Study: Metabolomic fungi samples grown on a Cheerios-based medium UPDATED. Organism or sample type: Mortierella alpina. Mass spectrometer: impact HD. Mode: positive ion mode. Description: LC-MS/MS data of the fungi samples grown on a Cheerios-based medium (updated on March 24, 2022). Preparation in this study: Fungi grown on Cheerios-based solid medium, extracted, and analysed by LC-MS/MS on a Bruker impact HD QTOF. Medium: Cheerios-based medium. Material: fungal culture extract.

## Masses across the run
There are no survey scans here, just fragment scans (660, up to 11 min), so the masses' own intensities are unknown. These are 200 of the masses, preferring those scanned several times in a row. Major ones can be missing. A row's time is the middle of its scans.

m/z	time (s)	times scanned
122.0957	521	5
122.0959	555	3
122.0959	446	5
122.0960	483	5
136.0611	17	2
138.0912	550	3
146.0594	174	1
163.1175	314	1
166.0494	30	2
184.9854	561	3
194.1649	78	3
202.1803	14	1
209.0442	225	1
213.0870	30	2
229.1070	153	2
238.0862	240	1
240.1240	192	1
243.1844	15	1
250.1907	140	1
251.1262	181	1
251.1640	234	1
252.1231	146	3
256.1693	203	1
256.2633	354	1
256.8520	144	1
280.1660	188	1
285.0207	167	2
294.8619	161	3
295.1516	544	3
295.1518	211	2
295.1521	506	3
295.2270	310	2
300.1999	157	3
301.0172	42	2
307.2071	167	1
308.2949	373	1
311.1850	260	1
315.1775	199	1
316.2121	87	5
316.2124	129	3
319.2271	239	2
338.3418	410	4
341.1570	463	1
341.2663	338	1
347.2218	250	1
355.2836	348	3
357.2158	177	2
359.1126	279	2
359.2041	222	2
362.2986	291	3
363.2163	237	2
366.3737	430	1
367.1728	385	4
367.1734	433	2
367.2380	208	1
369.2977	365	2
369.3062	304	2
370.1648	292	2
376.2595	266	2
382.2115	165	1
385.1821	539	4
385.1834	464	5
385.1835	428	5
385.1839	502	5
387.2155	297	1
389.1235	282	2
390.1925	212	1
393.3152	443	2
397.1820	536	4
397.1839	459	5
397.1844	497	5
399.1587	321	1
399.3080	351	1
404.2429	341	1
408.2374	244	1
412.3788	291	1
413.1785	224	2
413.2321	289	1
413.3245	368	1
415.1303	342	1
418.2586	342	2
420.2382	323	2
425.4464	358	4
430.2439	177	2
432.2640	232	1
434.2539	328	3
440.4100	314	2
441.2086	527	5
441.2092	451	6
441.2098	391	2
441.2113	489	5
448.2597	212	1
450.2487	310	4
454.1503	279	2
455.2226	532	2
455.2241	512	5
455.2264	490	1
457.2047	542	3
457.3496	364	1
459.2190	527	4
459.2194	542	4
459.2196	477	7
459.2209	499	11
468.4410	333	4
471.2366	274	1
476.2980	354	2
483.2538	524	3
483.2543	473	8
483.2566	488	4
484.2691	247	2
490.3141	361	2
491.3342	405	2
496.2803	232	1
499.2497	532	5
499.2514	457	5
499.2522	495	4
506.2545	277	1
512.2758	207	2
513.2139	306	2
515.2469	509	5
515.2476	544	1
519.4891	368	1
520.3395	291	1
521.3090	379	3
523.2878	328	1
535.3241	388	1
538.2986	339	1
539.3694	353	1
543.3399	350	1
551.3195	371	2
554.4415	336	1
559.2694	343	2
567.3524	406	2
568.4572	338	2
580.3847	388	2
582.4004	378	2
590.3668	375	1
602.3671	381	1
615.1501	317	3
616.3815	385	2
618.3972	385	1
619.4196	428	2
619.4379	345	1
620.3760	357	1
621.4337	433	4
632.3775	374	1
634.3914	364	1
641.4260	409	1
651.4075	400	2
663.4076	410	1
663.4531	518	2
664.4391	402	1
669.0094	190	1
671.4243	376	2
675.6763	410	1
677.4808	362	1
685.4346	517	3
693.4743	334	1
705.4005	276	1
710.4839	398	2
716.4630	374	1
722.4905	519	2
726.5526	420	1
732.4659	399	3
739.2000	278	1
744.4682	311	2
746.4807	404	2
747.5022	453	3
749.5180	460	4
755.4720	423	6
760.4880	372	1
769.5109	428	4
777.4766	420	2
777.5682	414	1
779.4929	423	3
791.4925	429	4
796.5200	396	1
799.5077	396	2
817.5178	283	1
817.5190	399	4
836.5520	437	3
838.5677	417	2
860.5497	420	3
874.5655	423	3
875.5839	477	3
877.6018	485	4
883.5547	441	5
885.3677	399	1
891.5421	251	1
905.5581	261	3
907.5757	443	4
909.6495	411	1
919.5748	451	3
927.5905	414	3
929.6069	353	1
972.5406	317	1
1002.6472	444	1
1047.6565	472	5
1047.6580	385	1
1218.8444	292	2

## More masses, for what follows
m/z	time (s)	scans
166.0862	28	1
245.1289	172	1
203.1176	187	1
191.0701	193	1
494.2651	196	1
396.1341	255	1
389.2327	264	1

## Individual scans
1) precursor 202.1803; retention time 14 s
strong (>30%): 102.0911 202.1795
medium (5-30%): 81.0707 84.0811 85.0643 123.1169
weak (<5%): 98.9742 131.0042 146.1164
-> [M+H]+ of C11H23NO2. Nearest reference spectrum 4-Hydroxy-1-(2-hydroxyethyl)-2,2,6,6-tetramethylpiperidine, CC1(C)CC(O)CC(C)(C)N1CCO; the fit is partial, so an isomer is as likely.
Peaks:
- 202.1795 = C11H24NO2+ precursor
- 146.1164 = C7H16NO2+ (C4H8 lost)
- 123.1169 = C9H15+
- 102.0911 = C5H12NO+
- 85.0643 = C5H9O+
- 84.0811 = C5H10N+

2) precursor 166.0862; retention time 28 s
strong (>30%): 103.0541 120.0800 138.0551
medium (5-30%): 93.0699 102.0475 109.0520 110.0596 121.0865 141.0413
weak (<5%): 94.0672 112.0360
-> Tentatively Phenylalanine, NC(Cc1ccccc1)C(=O)O (C9H11NO2, [M+H]+). This scan alone may not settle the call. (p = 0.62).
Peaks:
- 138.0551 = C7H8NO2+ (C2H4 lost)
- 120.0800 = C8H10N+ (CH2O2 lost)
- 110.0596 = C6H8NO+ (C3H4O lost)
- 109.0520 = C6H7NO+•
- 103.0541 = C8H7+ (CH5NO2 lost)
- 93.0699 = C7H9+ (C2H3NO2 lost)
Candidates for C9H11NO2 [M+H]+, with the chance of each:
- 0.62 Phenylalanine, NC(Cc1ccccc1)C(=O)O
- 0.38 none of these

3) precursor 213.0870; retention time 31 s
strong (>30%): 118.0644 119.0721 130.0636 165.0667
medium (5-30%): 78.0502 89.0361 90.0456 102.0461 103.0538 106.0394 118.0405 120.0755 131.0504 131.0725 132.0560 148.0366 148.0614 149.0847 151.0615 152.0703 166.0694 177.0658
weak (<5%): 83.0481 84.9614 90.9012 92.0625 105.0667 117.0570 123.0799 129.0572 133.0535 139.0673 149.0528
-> [M+H]+ of C9H12N2O4, probably NC(CO)C(O)c1ccc([N+](=O)[O-])cc1.

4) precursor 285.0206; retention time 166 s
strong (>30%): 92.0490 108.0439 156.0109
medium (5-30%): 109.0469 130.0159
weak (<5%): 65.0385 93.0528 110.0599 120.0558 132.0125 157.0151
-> Putatively Sulfachloropyridazine (C10H9ClN4O2S, [M+H]+): Nc1ccc(S(=O)(=O)Nc2ccc(Cl)nn2)cc1. Compound class: Benzenoids / Benzene and substituted derivatives.
Peaks:
- 156.0109 = C6H6NO2S+ (*S(=O)(=O)c1ccc(N)cc1)
- 130.0159 = C4H5ClN3+ (*Nc1ccc(Cl)nn1)
- 120.0558 = C6H6N3+
- 110.0599 = C6H8NO+
- 108.0439 = C6H6NO+
- 92.0490 = C6H6N+ (*c1ccc(N)cc1)
- 65.0385 = C5H5+

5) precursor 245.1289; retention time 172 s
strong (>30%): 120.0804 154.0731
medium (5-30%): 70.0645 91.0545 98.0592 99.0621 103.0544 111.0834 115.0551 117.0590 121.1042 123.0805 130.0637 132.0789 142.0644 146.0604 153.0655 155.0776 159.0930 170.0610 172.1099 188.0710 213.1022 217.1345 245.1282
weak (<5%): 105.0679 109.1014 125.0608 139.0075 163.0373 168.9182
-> Likely cyclo(L-Phe-D-Pro), O=C1NC(Cc2ccccc2)C(=O)N2CCCC12 or a close isomer (C14H16N2O2, [M+H]+). (p = 0.83). Likely class: Carboxylic acids and derivatives.
Peaks:
- 245.1282 = C14H17N2O2+ precursor
- 213.1022 = C13H13N2O+ (CH4O lost)
- 154.0731 = C7H10N2O2+•
- 153.0655 = C7H9N2O2+ (C7H8 lost)
- 146.0604 = C9H8NO+ (C5H9NO lost)
- 142.0644 = C10H8N+
- 130.0637 = C9H8N+
- 123.0805 = C8H11O+
- 120.0804 = C8H10N+
- 109.1014 = C8H13+
- 103.0544 = C8H7+
- 98.0592 = C5H8NO+
- 91.0545 = C7H7+
- 70.0645 = C4H8N+

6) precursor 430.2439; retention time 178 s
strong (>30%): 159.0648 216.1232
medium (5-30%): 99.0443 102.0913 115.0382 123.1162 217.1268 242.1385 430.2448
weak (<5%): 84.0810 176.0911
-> [M+H]+ of C21H35NO8, probably COC(=O)CCC(=O)OCCN1C(C)(C)CC(OC(=O)CCC(=O)OC)CC1(C)C. (p = 0.78). Likely class: Carboxylic acids and derivatives.
Peaks:
- 430.2448 = C21H36NO8+ precursor
- 242.1385 = C12H20NO4+
- 216.1232 = C10H18NO4+
- 159.0648 = C7H11O4+ (*CCOC(=O)CCC(=O)OC)
- 123.1162 = C9H15+
- 115.0382 = C5H7O3+ (*C(=O)CCC(=O)OC)
- 102.0913 = C5H12NO+
- 99.0443 = C5H7O2+
Candidates for C21H35NO8 [M+H]+, with the chance of each:
- 0.78 COC(=O)CCC(=O)OCCN1C(C)(C)CC(OC(=O)CCC(=O)OC)CC1(C)C
- 0.22 none of these

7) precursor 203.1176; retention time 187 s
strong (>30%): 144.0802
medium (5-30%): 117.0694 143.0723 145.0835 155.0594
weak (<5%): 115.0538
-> Putatively N-Acetyltryptamine (C12H14N2O, [M+H]+): C(Cc1c[nH]c2ccccc12)NC(C)=O.
Peaks:
- 155.0594 = C10H7N2+
- 144.0802 = C10H10N+ (*CCc1c[nH]c2ccccc12)
- 143.0723 = C10H9N+•
- 117.0694 = C9H9+ (C3H6N2O lost)
- 115.0538 = C9H7+ (C3H8N2O lost)

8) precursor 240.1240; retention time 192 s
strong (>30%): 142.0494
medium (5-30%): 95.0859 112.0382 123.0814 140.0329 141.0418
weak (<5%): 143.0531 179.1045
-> Tentatively Dihydroisoflavipucine, Cc1cc2c(c(=O)[nH]1)OC(C(O)CC(C)C)O2 (C12H17NO4, [M+H]+). (p = 0.62). Likely class: Pyridines and derivatives.
Peaks:
- 142.0494 = C6H8NO3+ (C6H10O lost)
- 141.0418 = C6H7NO3+•
- 140.0329 = C6H6NO3+
- 112.0382 = C5H6NO2+
- 95.0859 = C7H11+
Candidates for C12H17NO4 [M+H]+, with the chance of each:
- 0.62 Dihydroisoflavipucine, Cc1cc2c(c(=O)[nH]1)OC(C(O)CC(C)C)O2
- 0.38 none of these

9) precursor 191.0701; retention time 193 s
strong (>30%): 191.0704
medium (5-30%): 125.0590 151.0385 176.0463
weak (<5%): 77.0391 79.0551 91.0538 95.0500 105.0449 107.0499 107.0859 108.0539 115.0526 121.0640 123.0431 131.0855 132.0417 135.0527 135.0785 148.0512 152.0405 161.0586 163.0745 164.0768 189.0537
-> Tentatively Altechromone A, Cc1cc(=O)c2c(C)cc(O)cc2o1 (C11H10O3, [M+H]+). (p = 0.52). Likely class: Benzopyrans.
Peaks:
- 191.0704 = C11H11O3+ precursor
- 176.0463 = C10H8O3+•
- 163.0745 = C10H11O2+ (CO lost)
- 161.0586 = C10H9O2+ (CH2O lost)
- 151.0385 = C8H7O3+ (C3H4 lost)
- 125.0590 = C7H9O2+ (C4H2O lost)
- 121.0640 = C8H9O+ (C3H2O2 lost)
- 91.0538 = C7H7+
- 77.0391 = C6H5+
Candidates for C11H10O3 [M+H]+, with the chance of each:
- 0.52 Altechromone A, Cc1cc(=O)c2c(C)cc(O)cc2o1
- 0.07 7-Hydroxy-3,5-dimethyl-1H-isochromen-1-one, Cc1cc2c(C)cc(O)cc2c(=O)o1
- 0.07 6-hydroxy-2,7-dimethylchromen-4-one, Cc1cc(=O)c2cc(O)c(C)cc2o1
- 0.07 7-hydroxy-2,8-dimethylchromen-4-one, Cc1cc(=O)c2ccc(O)c(C)c2o1
- 0.27 none of these

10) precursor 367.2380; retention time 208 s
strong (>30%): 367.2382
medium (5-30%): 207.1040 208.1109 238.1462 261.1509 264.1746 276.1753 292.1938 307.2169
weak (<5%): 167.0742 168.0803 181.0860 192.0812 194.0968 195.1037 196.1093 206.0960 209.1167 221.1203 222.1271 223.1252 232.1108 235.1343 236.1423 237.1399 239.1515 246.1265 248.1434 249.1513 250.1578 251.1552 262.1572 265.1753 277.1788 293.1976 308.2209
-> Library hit: Fumigaclavine C; C23H30N2O2; [M+H]+; C=CC(C)(C)c1[nH]c2cccc3c2c1CC1C3C(OC(C)=O)C(C)CN1C.
Peaks:
- 367.2382 = C23H31N2O2+ precursor
- 307.2169 = C21H27N2+ (*C1C(C)CN(C)C2Cc3c(C(C)(C)C=C)[nH]c4cccc(c34)C12)
- 292.1938 = C20H24N2+•
- 264.1746 = C19H22N+
- 261.1509 = C19H19N+•
- 250.1578 = C18H20N+
- 249.1513 = C18H19N+•
- 248.1434 = C18H18N+
- 238.1462 = C16H18N2+•
- 236.1423 = C17H18N+
- 235.1343 = C17H17N+•
- 222.1271 = C16H16N+
- 208.1109 = C15H14N+
- 207.1040 = C15H13N+•
- 206.0960 = C15H12N+
- 195.1037 = C14H13N+•
- 194.0968 = C14H12N+
- 192.0812 = C14H10N+
- 168.0803 = C12H10N+

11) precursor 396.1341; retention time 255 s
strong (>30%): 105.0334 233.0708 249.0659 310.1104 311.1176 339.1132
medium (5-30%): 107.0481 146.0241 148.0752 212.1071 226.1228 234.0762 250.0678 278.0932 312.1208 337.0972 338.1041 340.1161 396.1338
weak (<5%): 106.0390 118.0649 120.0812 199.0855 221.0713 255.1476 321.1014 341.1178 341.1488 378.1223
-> Putatively 6'-methyl-3-phenylspiro[oxirane-2,7'-quinazolino[3,2-a][1,4]benzodiazepine]-5',13'-dione (C24H17N3O3, [M+H]+): CN1C(=O)c2ccccc2-n2c(nc3ccccc3c2=O)C12OC2c1ccccc1. (Organoheterocyclic compounds / Pyrimidodiazepines).
Peaks:
- 396.1338 = C24H18N3O3+ precursor
- 378.1223 = C24H16N3O2+ (H2O lost)
- 339.1132 = C22H15N2O2+ (C2H3NO lost)
- 337.0972 = C22H13N2O2+ (C2H5NO lost)
- 321.1014 = C22H13N2O+ (C2H5NO2 lost)
- 311.1176 = C21H15N2O+ (C3H3NO2 lost)
- 310.1104 = C21H14N2O+•
- 249.0659 = C15H9N2O2+
- 233.0708 = C15H9N2O+
- 148.0752 = C9H10NO+
- 120.0812 = C8H10N+
- 118.0649 = C8H8N+
- 107.0481 = C7H7O+
- 105.0334 = C7H5O+ benzoyl

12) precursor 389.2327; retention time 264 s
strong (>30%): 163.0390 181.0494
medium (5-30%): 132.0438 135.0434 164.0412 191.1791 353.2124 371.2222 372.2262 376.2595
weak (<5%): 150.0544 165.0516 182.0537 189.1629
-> Tentatively Mer-NF5003E, CC1CCC2C(C)(C)C(O)CCC2(C)C12Cc1c(O)cc(CO)c(C=O)c1O2 or a related isomer (C23H32O5, [M+H]+). (p = 0.61).
Peaks:
- 191.1791 = C14H23+
- 189.1629 = C14H21+
- 181.0494 = C9H9O4+
- 163.0390 = C9H7O3+
- 135.0434 = C8H7O2+
Candidates for C23H32O5 [M+H]+, with the chance of each:
- 0.35 Mer-NF5003E, CC1CCC2C(C)(C)C(O)CCC2(C)C12Cc1c(O)cc(CO)c(C=O)c1O2
- 0.19 Myrothecisin D, CC1CCC2C(=CCC(O)C2(C)C)C1(C)Cc1c(O)cc(CO)c(C=O)c1O
- 0.13 CC1CCC2C(C)(C)C(O)CCC2(C)C12Cc1c(cc(CO)c(C=O)c1O)O2
- 0.33 none of these

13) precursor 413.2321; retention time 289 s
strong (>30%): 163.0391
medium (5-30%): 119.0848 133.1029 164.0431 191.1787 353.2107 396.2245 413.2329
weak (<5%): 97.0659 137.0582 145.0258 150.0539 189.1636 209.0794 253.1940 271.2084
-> Tentatively Stachybotrysin B, CC(=O)OC1CCC2(C)C(CCC(C)C23Cc2c(O)cc(CO)c(C=O)c2O3)C1(C)C or a related isomer (C25H34O6, [M+H-H2O]+). (p = 0.58).
Peaks:
- 413.2329 = C25H33O5+ precursor
- 353.2107 = C23H29O3+ (C2H4O2 lost)
- 191.1787 = C14H23+
- 189.1636 = C14H21+
- 163.0391 = C9H7O3+
- 119.0848 = C9H11+
Candidates for C25H34O6 [M+H-H2O]+, with the chance of each:
- 0.06 Stachybotrysin B, CC(=O)OC1CCC2(C)C(CCC(C)C23Cc2c(O)cc(CO)c(C=O)c2O3)C1(C)C
- 0.05 Myrothecisin C, CC(=O)OC1CC=C2C(CCC(C)C2(C)Cc2c(O)cc(CO)c(C=O)c2O)C1(C)C
- 0.89 none of these

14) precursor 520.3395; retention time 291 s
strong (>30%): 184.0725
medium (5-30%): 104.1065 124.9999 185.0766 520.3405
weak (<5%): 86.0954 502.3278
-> Level 3: LPC 18:2 | C26H50NO7P | [M+H]+. The chain is known only by its carbons and double bonds.
Peaks:
- 520.3405 = C26H51NO7P+ precursor
- 502.3278 = C26H49NO6P+ (H2O lost)
- 184.0725 = C5H15NO4P+
- 124.9999 = C2H6O4P+
- 104.1065 = C5H14NO+
- 86.0954 = C5H12N+

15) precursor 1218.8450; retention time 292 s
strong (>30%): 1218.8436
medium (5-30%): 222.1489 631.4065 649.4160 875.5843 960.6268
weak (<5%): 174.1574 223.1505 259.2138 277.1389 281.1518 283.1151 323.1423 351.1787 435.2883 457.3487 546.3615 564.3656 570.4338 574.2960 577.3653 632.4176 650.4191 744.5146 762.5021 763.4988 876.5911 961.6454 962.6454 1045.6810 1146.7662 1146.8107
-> Likely Leucinostatin A, CCC(=O)CC(O)CC(C)CC(NC(=O)C1CC(C)CN1C(=O)C=CC(C)CC)C(=O)NC(C(=O)NC(C)(C)C(=O)NC(CC(C)C)C(=O)NC(CC(C)C)C(=O)NC(C)(C)C(=O)NC(C)(C)C(=O)NCCC(=O)NC(C)CN(C)C)C(O)C(C)C or a close isomer (C62H111N11O13, [M+H]+). (p = 0.71). Likely class: Peptidomimetics.
Peaks:
- 1218.8436 = C62H112N11O13+ precursor
- 1146.8107 = C60H108N9O12+ (C2H4N2O lost)
- 1146.7662 = C59H104N9O13+ (C3H8N2 lost)
- 962.6454 = C45H88N9O13+
- 875.5843 = C46H79N6O10+
- 435.2883 = C29H39O3+
- 281.1518 = C19H21O2+
- 222.1489 = C13H20NO2+

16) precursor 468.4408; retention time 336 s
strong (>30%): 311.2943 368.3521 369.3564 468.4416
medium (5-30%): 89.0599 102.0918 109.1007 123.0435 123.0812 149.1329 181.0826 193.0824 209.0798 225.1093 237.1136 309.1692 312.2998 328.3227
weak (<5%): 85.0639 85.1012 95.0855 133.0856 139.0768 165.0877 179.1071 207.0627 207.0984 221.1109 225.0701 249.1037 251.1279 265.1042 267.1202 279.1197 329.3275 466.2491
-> Likely CCCCCCCCCCCCCCCCCC(=O)OCCN1C(C)(C)CC(O)CC1(C)C or a close isomer (C29H57NO3, [M+H]+). (p = 0.71).
Peaks:
- 468.4416 = C29H58NO3+ precursor
- 368.3521 = C23H46NO2+
- 311.2943 = C20H39O2+
- 149.1329 = C11H17+
- 109.1007 = C8H13+
- 102.0918 = C5H12NO+
- 95.0855 = C7H11+
- 85.1012 = C6H13+

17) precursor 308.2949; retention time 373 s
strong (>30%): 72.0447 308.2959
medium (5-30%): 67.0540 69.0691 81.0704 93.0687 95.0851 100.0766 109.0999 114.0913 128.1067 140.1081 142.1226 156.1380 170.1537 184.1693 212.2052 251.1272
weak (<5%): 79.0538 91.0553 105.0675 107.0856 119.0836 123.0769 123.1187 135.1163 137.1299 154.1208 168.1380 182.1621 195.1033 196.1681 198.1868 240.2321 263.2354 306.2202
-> Tentatively the lipid FA 18:2 amide of dimethylamine (C20H37NO, [M+H]+). (p = 0.59).
Peaks:
- 308.2959 = C20H38NO+ precursor
- 196.1681 = C12H22NO+
- 184.1693 = C11H22NO+
- 170.1537 = C10H20NO+
- 168.1380 = C10H18NO+
- 156.1380 = C9H18NO+
- 142.1226 = C8H16NO+
- 135.1163 = C10H15+
- 128.1067 = C7H14NO+
- 114.0913 = C6H12NO+
- 109.0999 = C8H13+
- 107.0856 = C8H11+
- 95.0851 = C7H11+
- 93.0687 = C7H9+
- 81.0704 = C6H9+
- 72.0447 = C3H6NO+
- 69.0691 = C5H9+
- 67.0540 = C5H7+

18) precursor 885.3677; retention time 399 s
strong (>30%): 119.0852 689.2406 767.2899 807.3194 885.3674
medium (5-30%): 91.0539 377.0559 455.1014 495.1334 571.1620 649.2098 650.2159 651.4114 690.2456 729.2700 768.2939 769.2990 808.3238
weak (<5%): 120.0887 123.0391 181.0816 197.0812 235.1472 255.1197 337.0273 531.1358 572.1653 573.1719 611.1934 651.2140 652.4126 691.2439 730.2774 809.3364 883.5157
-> Tentatively CC(C)(c1ccccc1)c1ccc(OP2(=O)OCC3(CO2)COP(=O)(Oc2ccc(C(C)(C)c4ccccc4)cc2C(C)(C)c2ccccc2)OC3)c(C(C)(C)c2ccccc2)c1 (C53H58O8P2, [M+H]+). (p = 0.55).
Peaks:
- 885.3674 = C53H59O8P2+ precursor
- 809.3364 = C47H55O8P2+ (C6H4 lost)
- 808.3238 = C47H54O8P2+•
- 807.3194 = C47H53O8P2+ (C6H6 lost)
- 729.2700 = C41H47O8P2+
- 571.1620 = C29H33O8P2+
- 377.0559 = C21H14O5P+
- 119.0852 = C9H11+
- 91.0539 = C7H7+
Candidates for C53H58O8P2 [M+H]+, with the chance of each:
- 0.55 CC(C)(c1ccccc1)c1ccc(OP2(=O)OCC3(CO2)COP(=O)(Oc2ccc(C(C)(C)c4ccccc4)cc2C(C)(C)c2ccccc2)OC3)c(C(C)(C)c2ccccc2)c1
- 0.45 none of these

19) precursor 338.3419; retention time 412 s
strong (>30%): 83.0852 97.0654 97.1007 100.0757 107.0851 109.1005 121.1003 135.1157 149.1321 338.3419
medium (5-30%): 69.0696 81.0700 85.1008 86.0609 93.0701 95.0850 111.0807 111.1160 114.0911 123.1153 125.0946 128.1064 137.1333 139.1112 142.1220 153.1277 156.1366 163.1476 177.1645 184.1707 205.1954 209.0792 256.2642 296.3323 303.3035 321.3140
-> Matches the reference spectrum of FA 22:1 amide: C22H43NO, ion [M+H]+.
Peaks:
- 338.3419 = C22H44NO+ precursor
- 321.3140 = C22H41O+ (NH3 lost)
- 303.3035 = C22H39+ (H2O + NH3 lost)
- 163.1476 = C12H19+
- 153.1277 = C10H17O+
- 149.1321 = C11H17+
- 142.1220 = C8H16NO+
- 139.1112 = C9H15O+
- 135.1157 = C10H15+
- 128.1064 = C7H14NO+
- 121.1003 = C9H13+
- 114.0911 = C6H12NO+
- 111.1160 = C8H15+
- 111.0807 = C7H11O+
- 109.1005 = C8H13+
- 107.0851 = C8H11+
- 100.0757 = C5H10NO+
- 97.1007 = C7H13+
- 97.0654 = C6H9O+
- 95.0850 = C7H11+
- 93.0701 = C7H9+
- 85.1008 = C6H13+
- 83.0852 = C6H11+
- 81.0700 = C6H9+
- 69.0696 = C5H9+

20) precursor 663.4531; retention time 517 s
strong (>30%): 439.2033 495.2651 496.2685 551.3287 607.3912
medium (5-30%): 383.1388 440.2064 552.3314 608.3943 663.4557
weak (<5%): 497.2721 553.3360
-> [M+H]+, C42H63O4P, CC(C)(C)c1ccc(OP(=O)(Oc2ccc(C(C)(C)C)cc2C(C)(C)C)Oc2ccc(C(C)(C)C)cc2C(C)(C)C)c(C(C)(C)C)c1, Tris(2,4-di-tert-butylphenyl)phosphate [level 2]. Belongs to Organic phosphoric acids and derivatives.
Peaks:
- 663.4557 = C42H64O4P+ precursor
- 607.3912 = C38H56O4P+ (C4H8 lost)
- 551.3287 = C34H48O4P+
- 495.2651 = C30H40O4P+
- 439.2033 = C26H32O4P+
- 383.1388 = C22H24O4P+

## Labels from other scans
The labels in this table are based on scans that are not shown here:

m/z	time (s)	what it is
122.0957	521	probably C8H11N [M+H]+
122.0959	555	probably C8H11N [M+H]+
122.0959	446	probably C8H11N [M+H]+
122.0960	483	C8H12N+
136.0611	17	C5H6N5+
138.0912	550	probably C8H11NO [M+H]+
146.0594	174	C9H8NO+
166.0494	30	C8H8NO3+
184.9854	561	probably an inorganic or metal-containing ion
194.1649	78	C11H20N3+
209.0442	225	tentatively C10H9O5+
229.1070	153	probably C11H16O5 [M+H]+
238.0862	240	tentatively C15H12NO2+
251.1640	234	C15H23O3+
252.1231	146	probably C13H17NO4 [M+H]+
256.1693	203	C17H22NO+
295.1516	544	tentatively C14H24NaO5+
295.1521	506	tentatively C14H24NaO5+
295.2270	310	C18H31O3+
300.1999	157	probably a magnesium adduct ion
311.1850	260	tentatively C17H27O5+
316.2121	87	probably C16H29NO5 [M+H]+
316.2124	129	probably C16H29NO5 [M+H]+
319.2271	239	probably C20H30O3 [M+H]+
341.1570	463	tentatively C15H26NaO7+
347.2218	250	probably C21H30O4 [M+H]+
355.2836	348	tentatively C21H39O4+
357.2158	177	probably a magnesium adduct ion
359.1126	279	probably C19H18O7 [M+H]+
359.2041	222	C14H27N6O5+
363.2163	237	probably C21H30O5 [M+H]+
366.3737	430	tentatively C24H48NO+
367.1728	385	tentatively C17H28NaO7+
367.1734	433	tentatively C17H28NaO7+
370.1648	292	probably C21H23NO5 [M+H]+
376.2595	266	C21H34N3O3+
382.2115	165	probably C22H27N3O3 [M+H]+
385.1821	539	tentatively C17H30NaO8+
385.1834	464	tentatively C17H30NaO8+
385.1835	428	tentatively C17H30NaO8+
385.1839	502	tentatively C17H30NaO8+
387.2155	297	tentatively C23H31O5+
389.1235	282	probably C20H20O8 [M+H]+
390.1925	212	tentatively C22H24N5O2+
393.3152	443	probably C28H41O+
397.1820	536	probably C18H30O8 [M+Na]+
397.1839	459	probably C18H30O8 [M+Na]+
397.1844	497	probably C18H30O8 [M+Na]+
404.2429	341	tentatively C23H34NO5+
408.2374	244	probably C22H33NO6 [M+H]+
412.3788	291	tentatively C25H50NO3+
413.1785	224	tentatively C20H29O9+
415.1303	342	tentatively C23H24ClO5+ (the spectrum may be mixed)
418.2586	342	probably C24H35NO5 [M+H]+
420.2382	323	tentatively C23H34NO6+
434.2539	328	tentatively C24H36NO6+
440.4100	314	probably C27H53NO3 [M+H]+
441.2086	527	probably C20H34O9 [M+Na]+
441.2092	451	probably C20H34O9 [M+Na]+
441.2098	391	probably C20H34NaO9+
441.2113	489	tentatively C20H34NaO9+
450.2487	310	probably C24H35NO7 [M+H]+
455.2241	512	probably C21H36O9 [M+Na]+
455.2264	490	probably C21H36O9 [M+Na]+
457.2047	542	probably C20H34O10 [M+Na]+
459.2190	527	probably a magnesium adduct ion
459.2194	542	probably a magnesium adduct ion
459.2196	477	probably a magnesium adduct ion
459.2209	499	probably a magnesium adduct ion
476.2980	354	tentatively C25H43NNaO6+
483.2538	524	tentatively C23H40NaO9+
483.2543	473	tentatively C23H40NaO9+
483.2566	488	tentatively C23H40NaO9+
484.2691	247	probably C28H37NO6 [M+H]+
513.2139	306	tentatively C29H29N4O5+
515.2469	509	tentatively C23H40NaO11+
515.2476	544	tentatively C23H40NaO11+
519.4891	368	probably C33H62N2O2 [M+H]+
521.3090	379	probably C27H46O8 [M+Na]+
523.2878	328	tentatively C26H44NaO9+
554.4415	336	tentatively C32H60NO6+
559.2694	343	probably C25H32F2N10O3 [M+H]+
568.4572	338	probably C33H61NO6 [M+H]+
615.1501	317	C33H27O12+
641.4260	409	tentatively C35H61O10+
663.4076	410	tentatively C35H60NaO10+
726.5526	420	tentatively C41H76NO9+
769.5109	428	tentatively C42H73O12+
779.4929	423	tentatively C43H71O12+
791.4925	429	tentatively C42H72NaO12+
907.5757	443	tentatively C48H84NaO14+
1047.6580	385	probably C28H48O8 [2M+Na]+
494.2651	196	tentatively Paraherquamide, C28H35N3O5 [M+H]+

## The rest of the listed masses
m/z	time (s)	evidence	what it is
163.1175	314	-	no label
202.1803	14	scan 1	tentatively 4-Hydroxy-1-(2-hydroxyethyl)-2,2,6,6-tetramethylpiperidine or an isomer, C11H23NO2 [M+H]+, usually a lab contaminant
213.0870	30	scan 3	likely NC(CO)C(O)c1ccc([N+](=O)[O-])cc1, C9H12N2O4 [M+H]+
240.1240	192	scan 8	tentatively Dihydroisoflavipucine, C12H17NO4 [M+H]+
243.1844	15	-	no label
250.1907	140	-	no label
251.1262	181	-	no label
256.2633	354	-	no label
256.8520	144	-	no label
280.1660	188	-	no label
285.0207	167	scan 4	putatively Sulfachloropyridazine, C10H9ClN4O2S [M+H]+, often an added standard
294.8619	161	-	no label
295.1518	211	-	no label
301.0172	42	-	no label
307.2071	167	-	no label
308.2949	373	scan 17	tentatively FA 18:2 amide of dimethylamine, C20H37NO [M+H]+
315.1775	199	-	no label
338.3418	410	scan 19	putatively FA 22:1 amide, C22H43NO [M+H]+, usually a lab contaminant
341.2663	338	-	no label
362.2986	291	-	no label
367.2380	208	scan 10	putatively Fumigaclavine C, C23H30N2O2 [M+H]+
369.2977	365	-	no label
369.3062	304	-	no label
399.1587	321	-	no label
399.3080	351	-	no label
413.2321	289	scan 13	tentatively Stachybotrysin B or an isomer, C25H34O6 [M+H-H2O]+
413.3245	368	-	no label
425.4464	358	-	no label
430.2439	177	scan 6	likely COC(=O)CCC(=O)OCCN1C(C)(C)CC(OC(=O)CCC(=O)OC)CC1(C)C, C21H35NO8 [M+H]+, usually a lab contaminant
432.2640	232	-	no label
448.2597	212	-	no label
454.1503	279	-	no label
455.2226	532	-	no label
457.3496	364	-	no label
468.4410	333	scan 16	likely CCCCCCCCCCCCCCCCCC(=O)OCCN1C(C)(C)CC(O)CC1(C)C or an isomer, C29H57NO3 [M+H]+, usually a lab contaminant
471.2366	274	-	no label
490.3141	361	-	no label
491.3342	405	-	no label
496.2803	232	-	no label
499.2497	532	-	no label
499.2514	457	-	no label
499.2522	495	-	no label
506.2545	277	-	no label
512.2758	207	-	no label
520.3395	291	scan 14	LPC 18:2, C26H50NO7P [M+H]+
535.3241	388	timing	probably [M+Na]+ of the molecule that gives 1047.6580 (C28H48O8)
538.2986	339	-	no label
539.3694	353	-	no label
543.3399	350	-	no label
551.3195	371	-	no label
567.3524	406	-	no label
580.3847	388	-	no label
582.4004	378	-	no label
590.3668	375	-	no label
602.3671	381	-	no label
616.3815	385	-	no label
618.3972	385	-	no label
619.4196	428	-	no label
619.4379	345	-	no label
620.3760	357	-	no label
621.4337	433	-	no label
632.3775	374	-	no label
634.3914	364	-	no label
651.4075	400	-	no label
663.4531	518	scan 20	putatively Tris(2,4-di-tert-butylphenyl)phosphate, C42H63O4P [M+H]+, usually a lab contaminant
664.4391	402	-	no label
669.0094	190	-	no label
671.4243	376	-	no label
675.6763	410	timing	probably [2M+H]+ of the molecule that gives 338.3418 (putatively FA 22:1 amide), usually a lab contaminant
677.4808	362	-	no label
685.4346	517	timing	probably [M+Na]+ of the molecule that gives 663.4531 (putatively Tris(2,4-di-tert-butylphenyl)phosphate), usually a lab contaminant
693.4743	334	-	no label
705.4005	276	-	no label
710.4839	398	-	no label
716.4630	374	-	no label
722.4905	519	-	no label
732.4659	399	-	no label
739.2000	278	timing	probably [2M+Na]+ of the molecule that gives 359.1126 (C19H18O7)
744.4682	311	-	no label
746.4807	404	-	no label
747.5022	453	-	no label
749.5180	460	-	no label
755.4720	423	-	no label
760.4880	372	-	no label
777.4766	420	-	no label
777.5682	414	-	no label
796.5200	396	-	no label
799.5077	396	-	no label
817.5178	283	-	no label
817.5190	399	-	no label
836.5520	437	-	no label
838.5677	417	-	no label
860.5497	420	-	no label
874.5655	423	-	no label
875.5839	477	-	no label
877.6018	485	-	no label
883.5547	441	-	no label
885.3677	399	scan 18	tentatively CC(C)(c1ccccc1)c1ccc(OP2(=O)OCC3(CO2)COP(=O)(Oc2ccc(C(C)(C)c4ccccc4)cc2C(C)(C)c2ccccc2)OC3)c(C(C)(C)c2ccccc2)c1, C53H58O8P2 [M+H]+, usually a lab contaminant
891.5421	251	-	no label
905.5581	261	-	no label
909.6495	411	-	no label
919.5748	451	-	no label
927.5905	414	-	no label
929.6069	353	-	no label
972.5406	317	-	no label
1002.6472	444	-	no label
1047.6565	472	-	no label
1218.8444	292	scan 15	likely Leucinostatin A or an isomer, C62H111N11O13 [M+H]+
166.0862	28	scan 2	tentatively Phenylalanine, C9H11NO2 [M+H]+
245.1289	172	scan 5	likely cyclo(L-Phe-D-Pro) or an isomer, C14H16N2O2 [M+H]+
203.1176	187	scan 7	putatively N-Acetyltryptamine, C12H14N2O [M+H]+
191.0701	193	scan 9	tentatively Altechromone A, C11H10O3 [M+H]+
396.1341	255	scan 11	putatively 6'-methyl-3-phenylspiro[oxirane-2,7'-quinazolino[3,2-a][1,4]benzodiazepine]-5',13'-dione, C24H17N3O3 [M+H]+
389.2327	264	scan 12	tentatively Mer-NF5003E or an isomer, C23H32O5 [M+H]+

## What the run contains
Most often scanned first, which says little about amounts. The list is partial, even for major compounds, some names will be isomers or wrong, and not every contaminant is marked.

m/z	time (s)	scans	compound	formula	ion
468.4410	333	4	likely CCCCCCCCCCCCCCCCCC(=O)OCCN1C(C)(C)CC(O)CC1(C)C or an isomer, usually a lab contaminant	C29H57NO3	[M+H]+
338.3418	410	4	putatively FA 22:1 amide, usually a lab contaminant	C22H43NO	[M+H]+
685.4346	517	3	putatively Tris(2,4-di-tert-butylphenyl)phosphate, usually a lab contaminant	C42H63O4P	probably [M+Na]+
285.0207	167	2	putatively Sulfachloropyridazine, often an added standard	C10H9ClN4O2S	[M+H]+
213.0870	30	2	likely NC(CO)C(O)c1ccc([N+](=O)[O-])cc1	C9H12N2O4	[M+H]+
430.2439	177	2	likely COC(=O)CCC(=O)OCCN1C(C)(C)CC(OC(=O)CCC(=O)OC)CC1(C)C, usually a lab contaminant	C21H35NO8	[M+H]+
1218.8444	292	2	likely Leucinostatin A or an isomer	C62H111N11O13	[M+H]+
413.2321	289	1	tentatively Stachybotrysin B or an isomer	C25H34O6	[M+H-H2O]+
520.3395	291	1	LPC 18:2	C26H50NO7P	[M+H]+
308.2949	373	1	tentatively FA 18:2 amide of dimethylamine	C20H37NO	[M+H]+
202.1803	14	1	tentatively 4-Hydroxy-1-(2-hydroxyethyl)-2,2,6,6-tetramethylpiperidine or an isomer, usually a lab contaminant	C11H23NO2	[M+H]+
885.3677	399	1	tentatively CC(C)(c1ccccc1)c1ccc(OP2(=O)OCC3(CO2)COP(=O)(Oc2ccc(C(C)(C)c4ccccc4)cc2C(C)(C)c2ccccc2)OC3)c(C(C)(C)c2ccccc2)c1, usually a lab contaminant	C53H58O8P2	[M+H]+
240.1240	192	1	tentatively Dihydroisoflavipucine	C12H17NO4	[M+H]+
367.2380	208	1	putatively Fumigaclavine C	C23H30N2O2	[M+H]+
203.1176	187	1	putatively N-Acetyltryptamine	C12H14N2O	[M+H]+
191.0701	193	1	tentatively Altechromone A	C11H10O3	[M+H]+
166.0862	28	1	tentatively Phenylalanine	C9H11NO2	[M+H]+
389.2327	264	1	tentatively Mer-NF5003E or an isomer	C23H32O5	[M+H]+
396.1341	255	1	putatively 6'-methyl-3-phenylspiro[oxirane-2,7'-quinazolino[3,2-a][1,4]benzodiazepine]-5',13'-dione	C24H17N3O3	[M+H]+
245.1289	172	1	likely cyclo(L-Phe-D-Pro) or an isomer	C14H16N2O2	[M+H]+
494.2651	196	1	tentatively Paraherquamide	C28H35N3O5	[M+H]+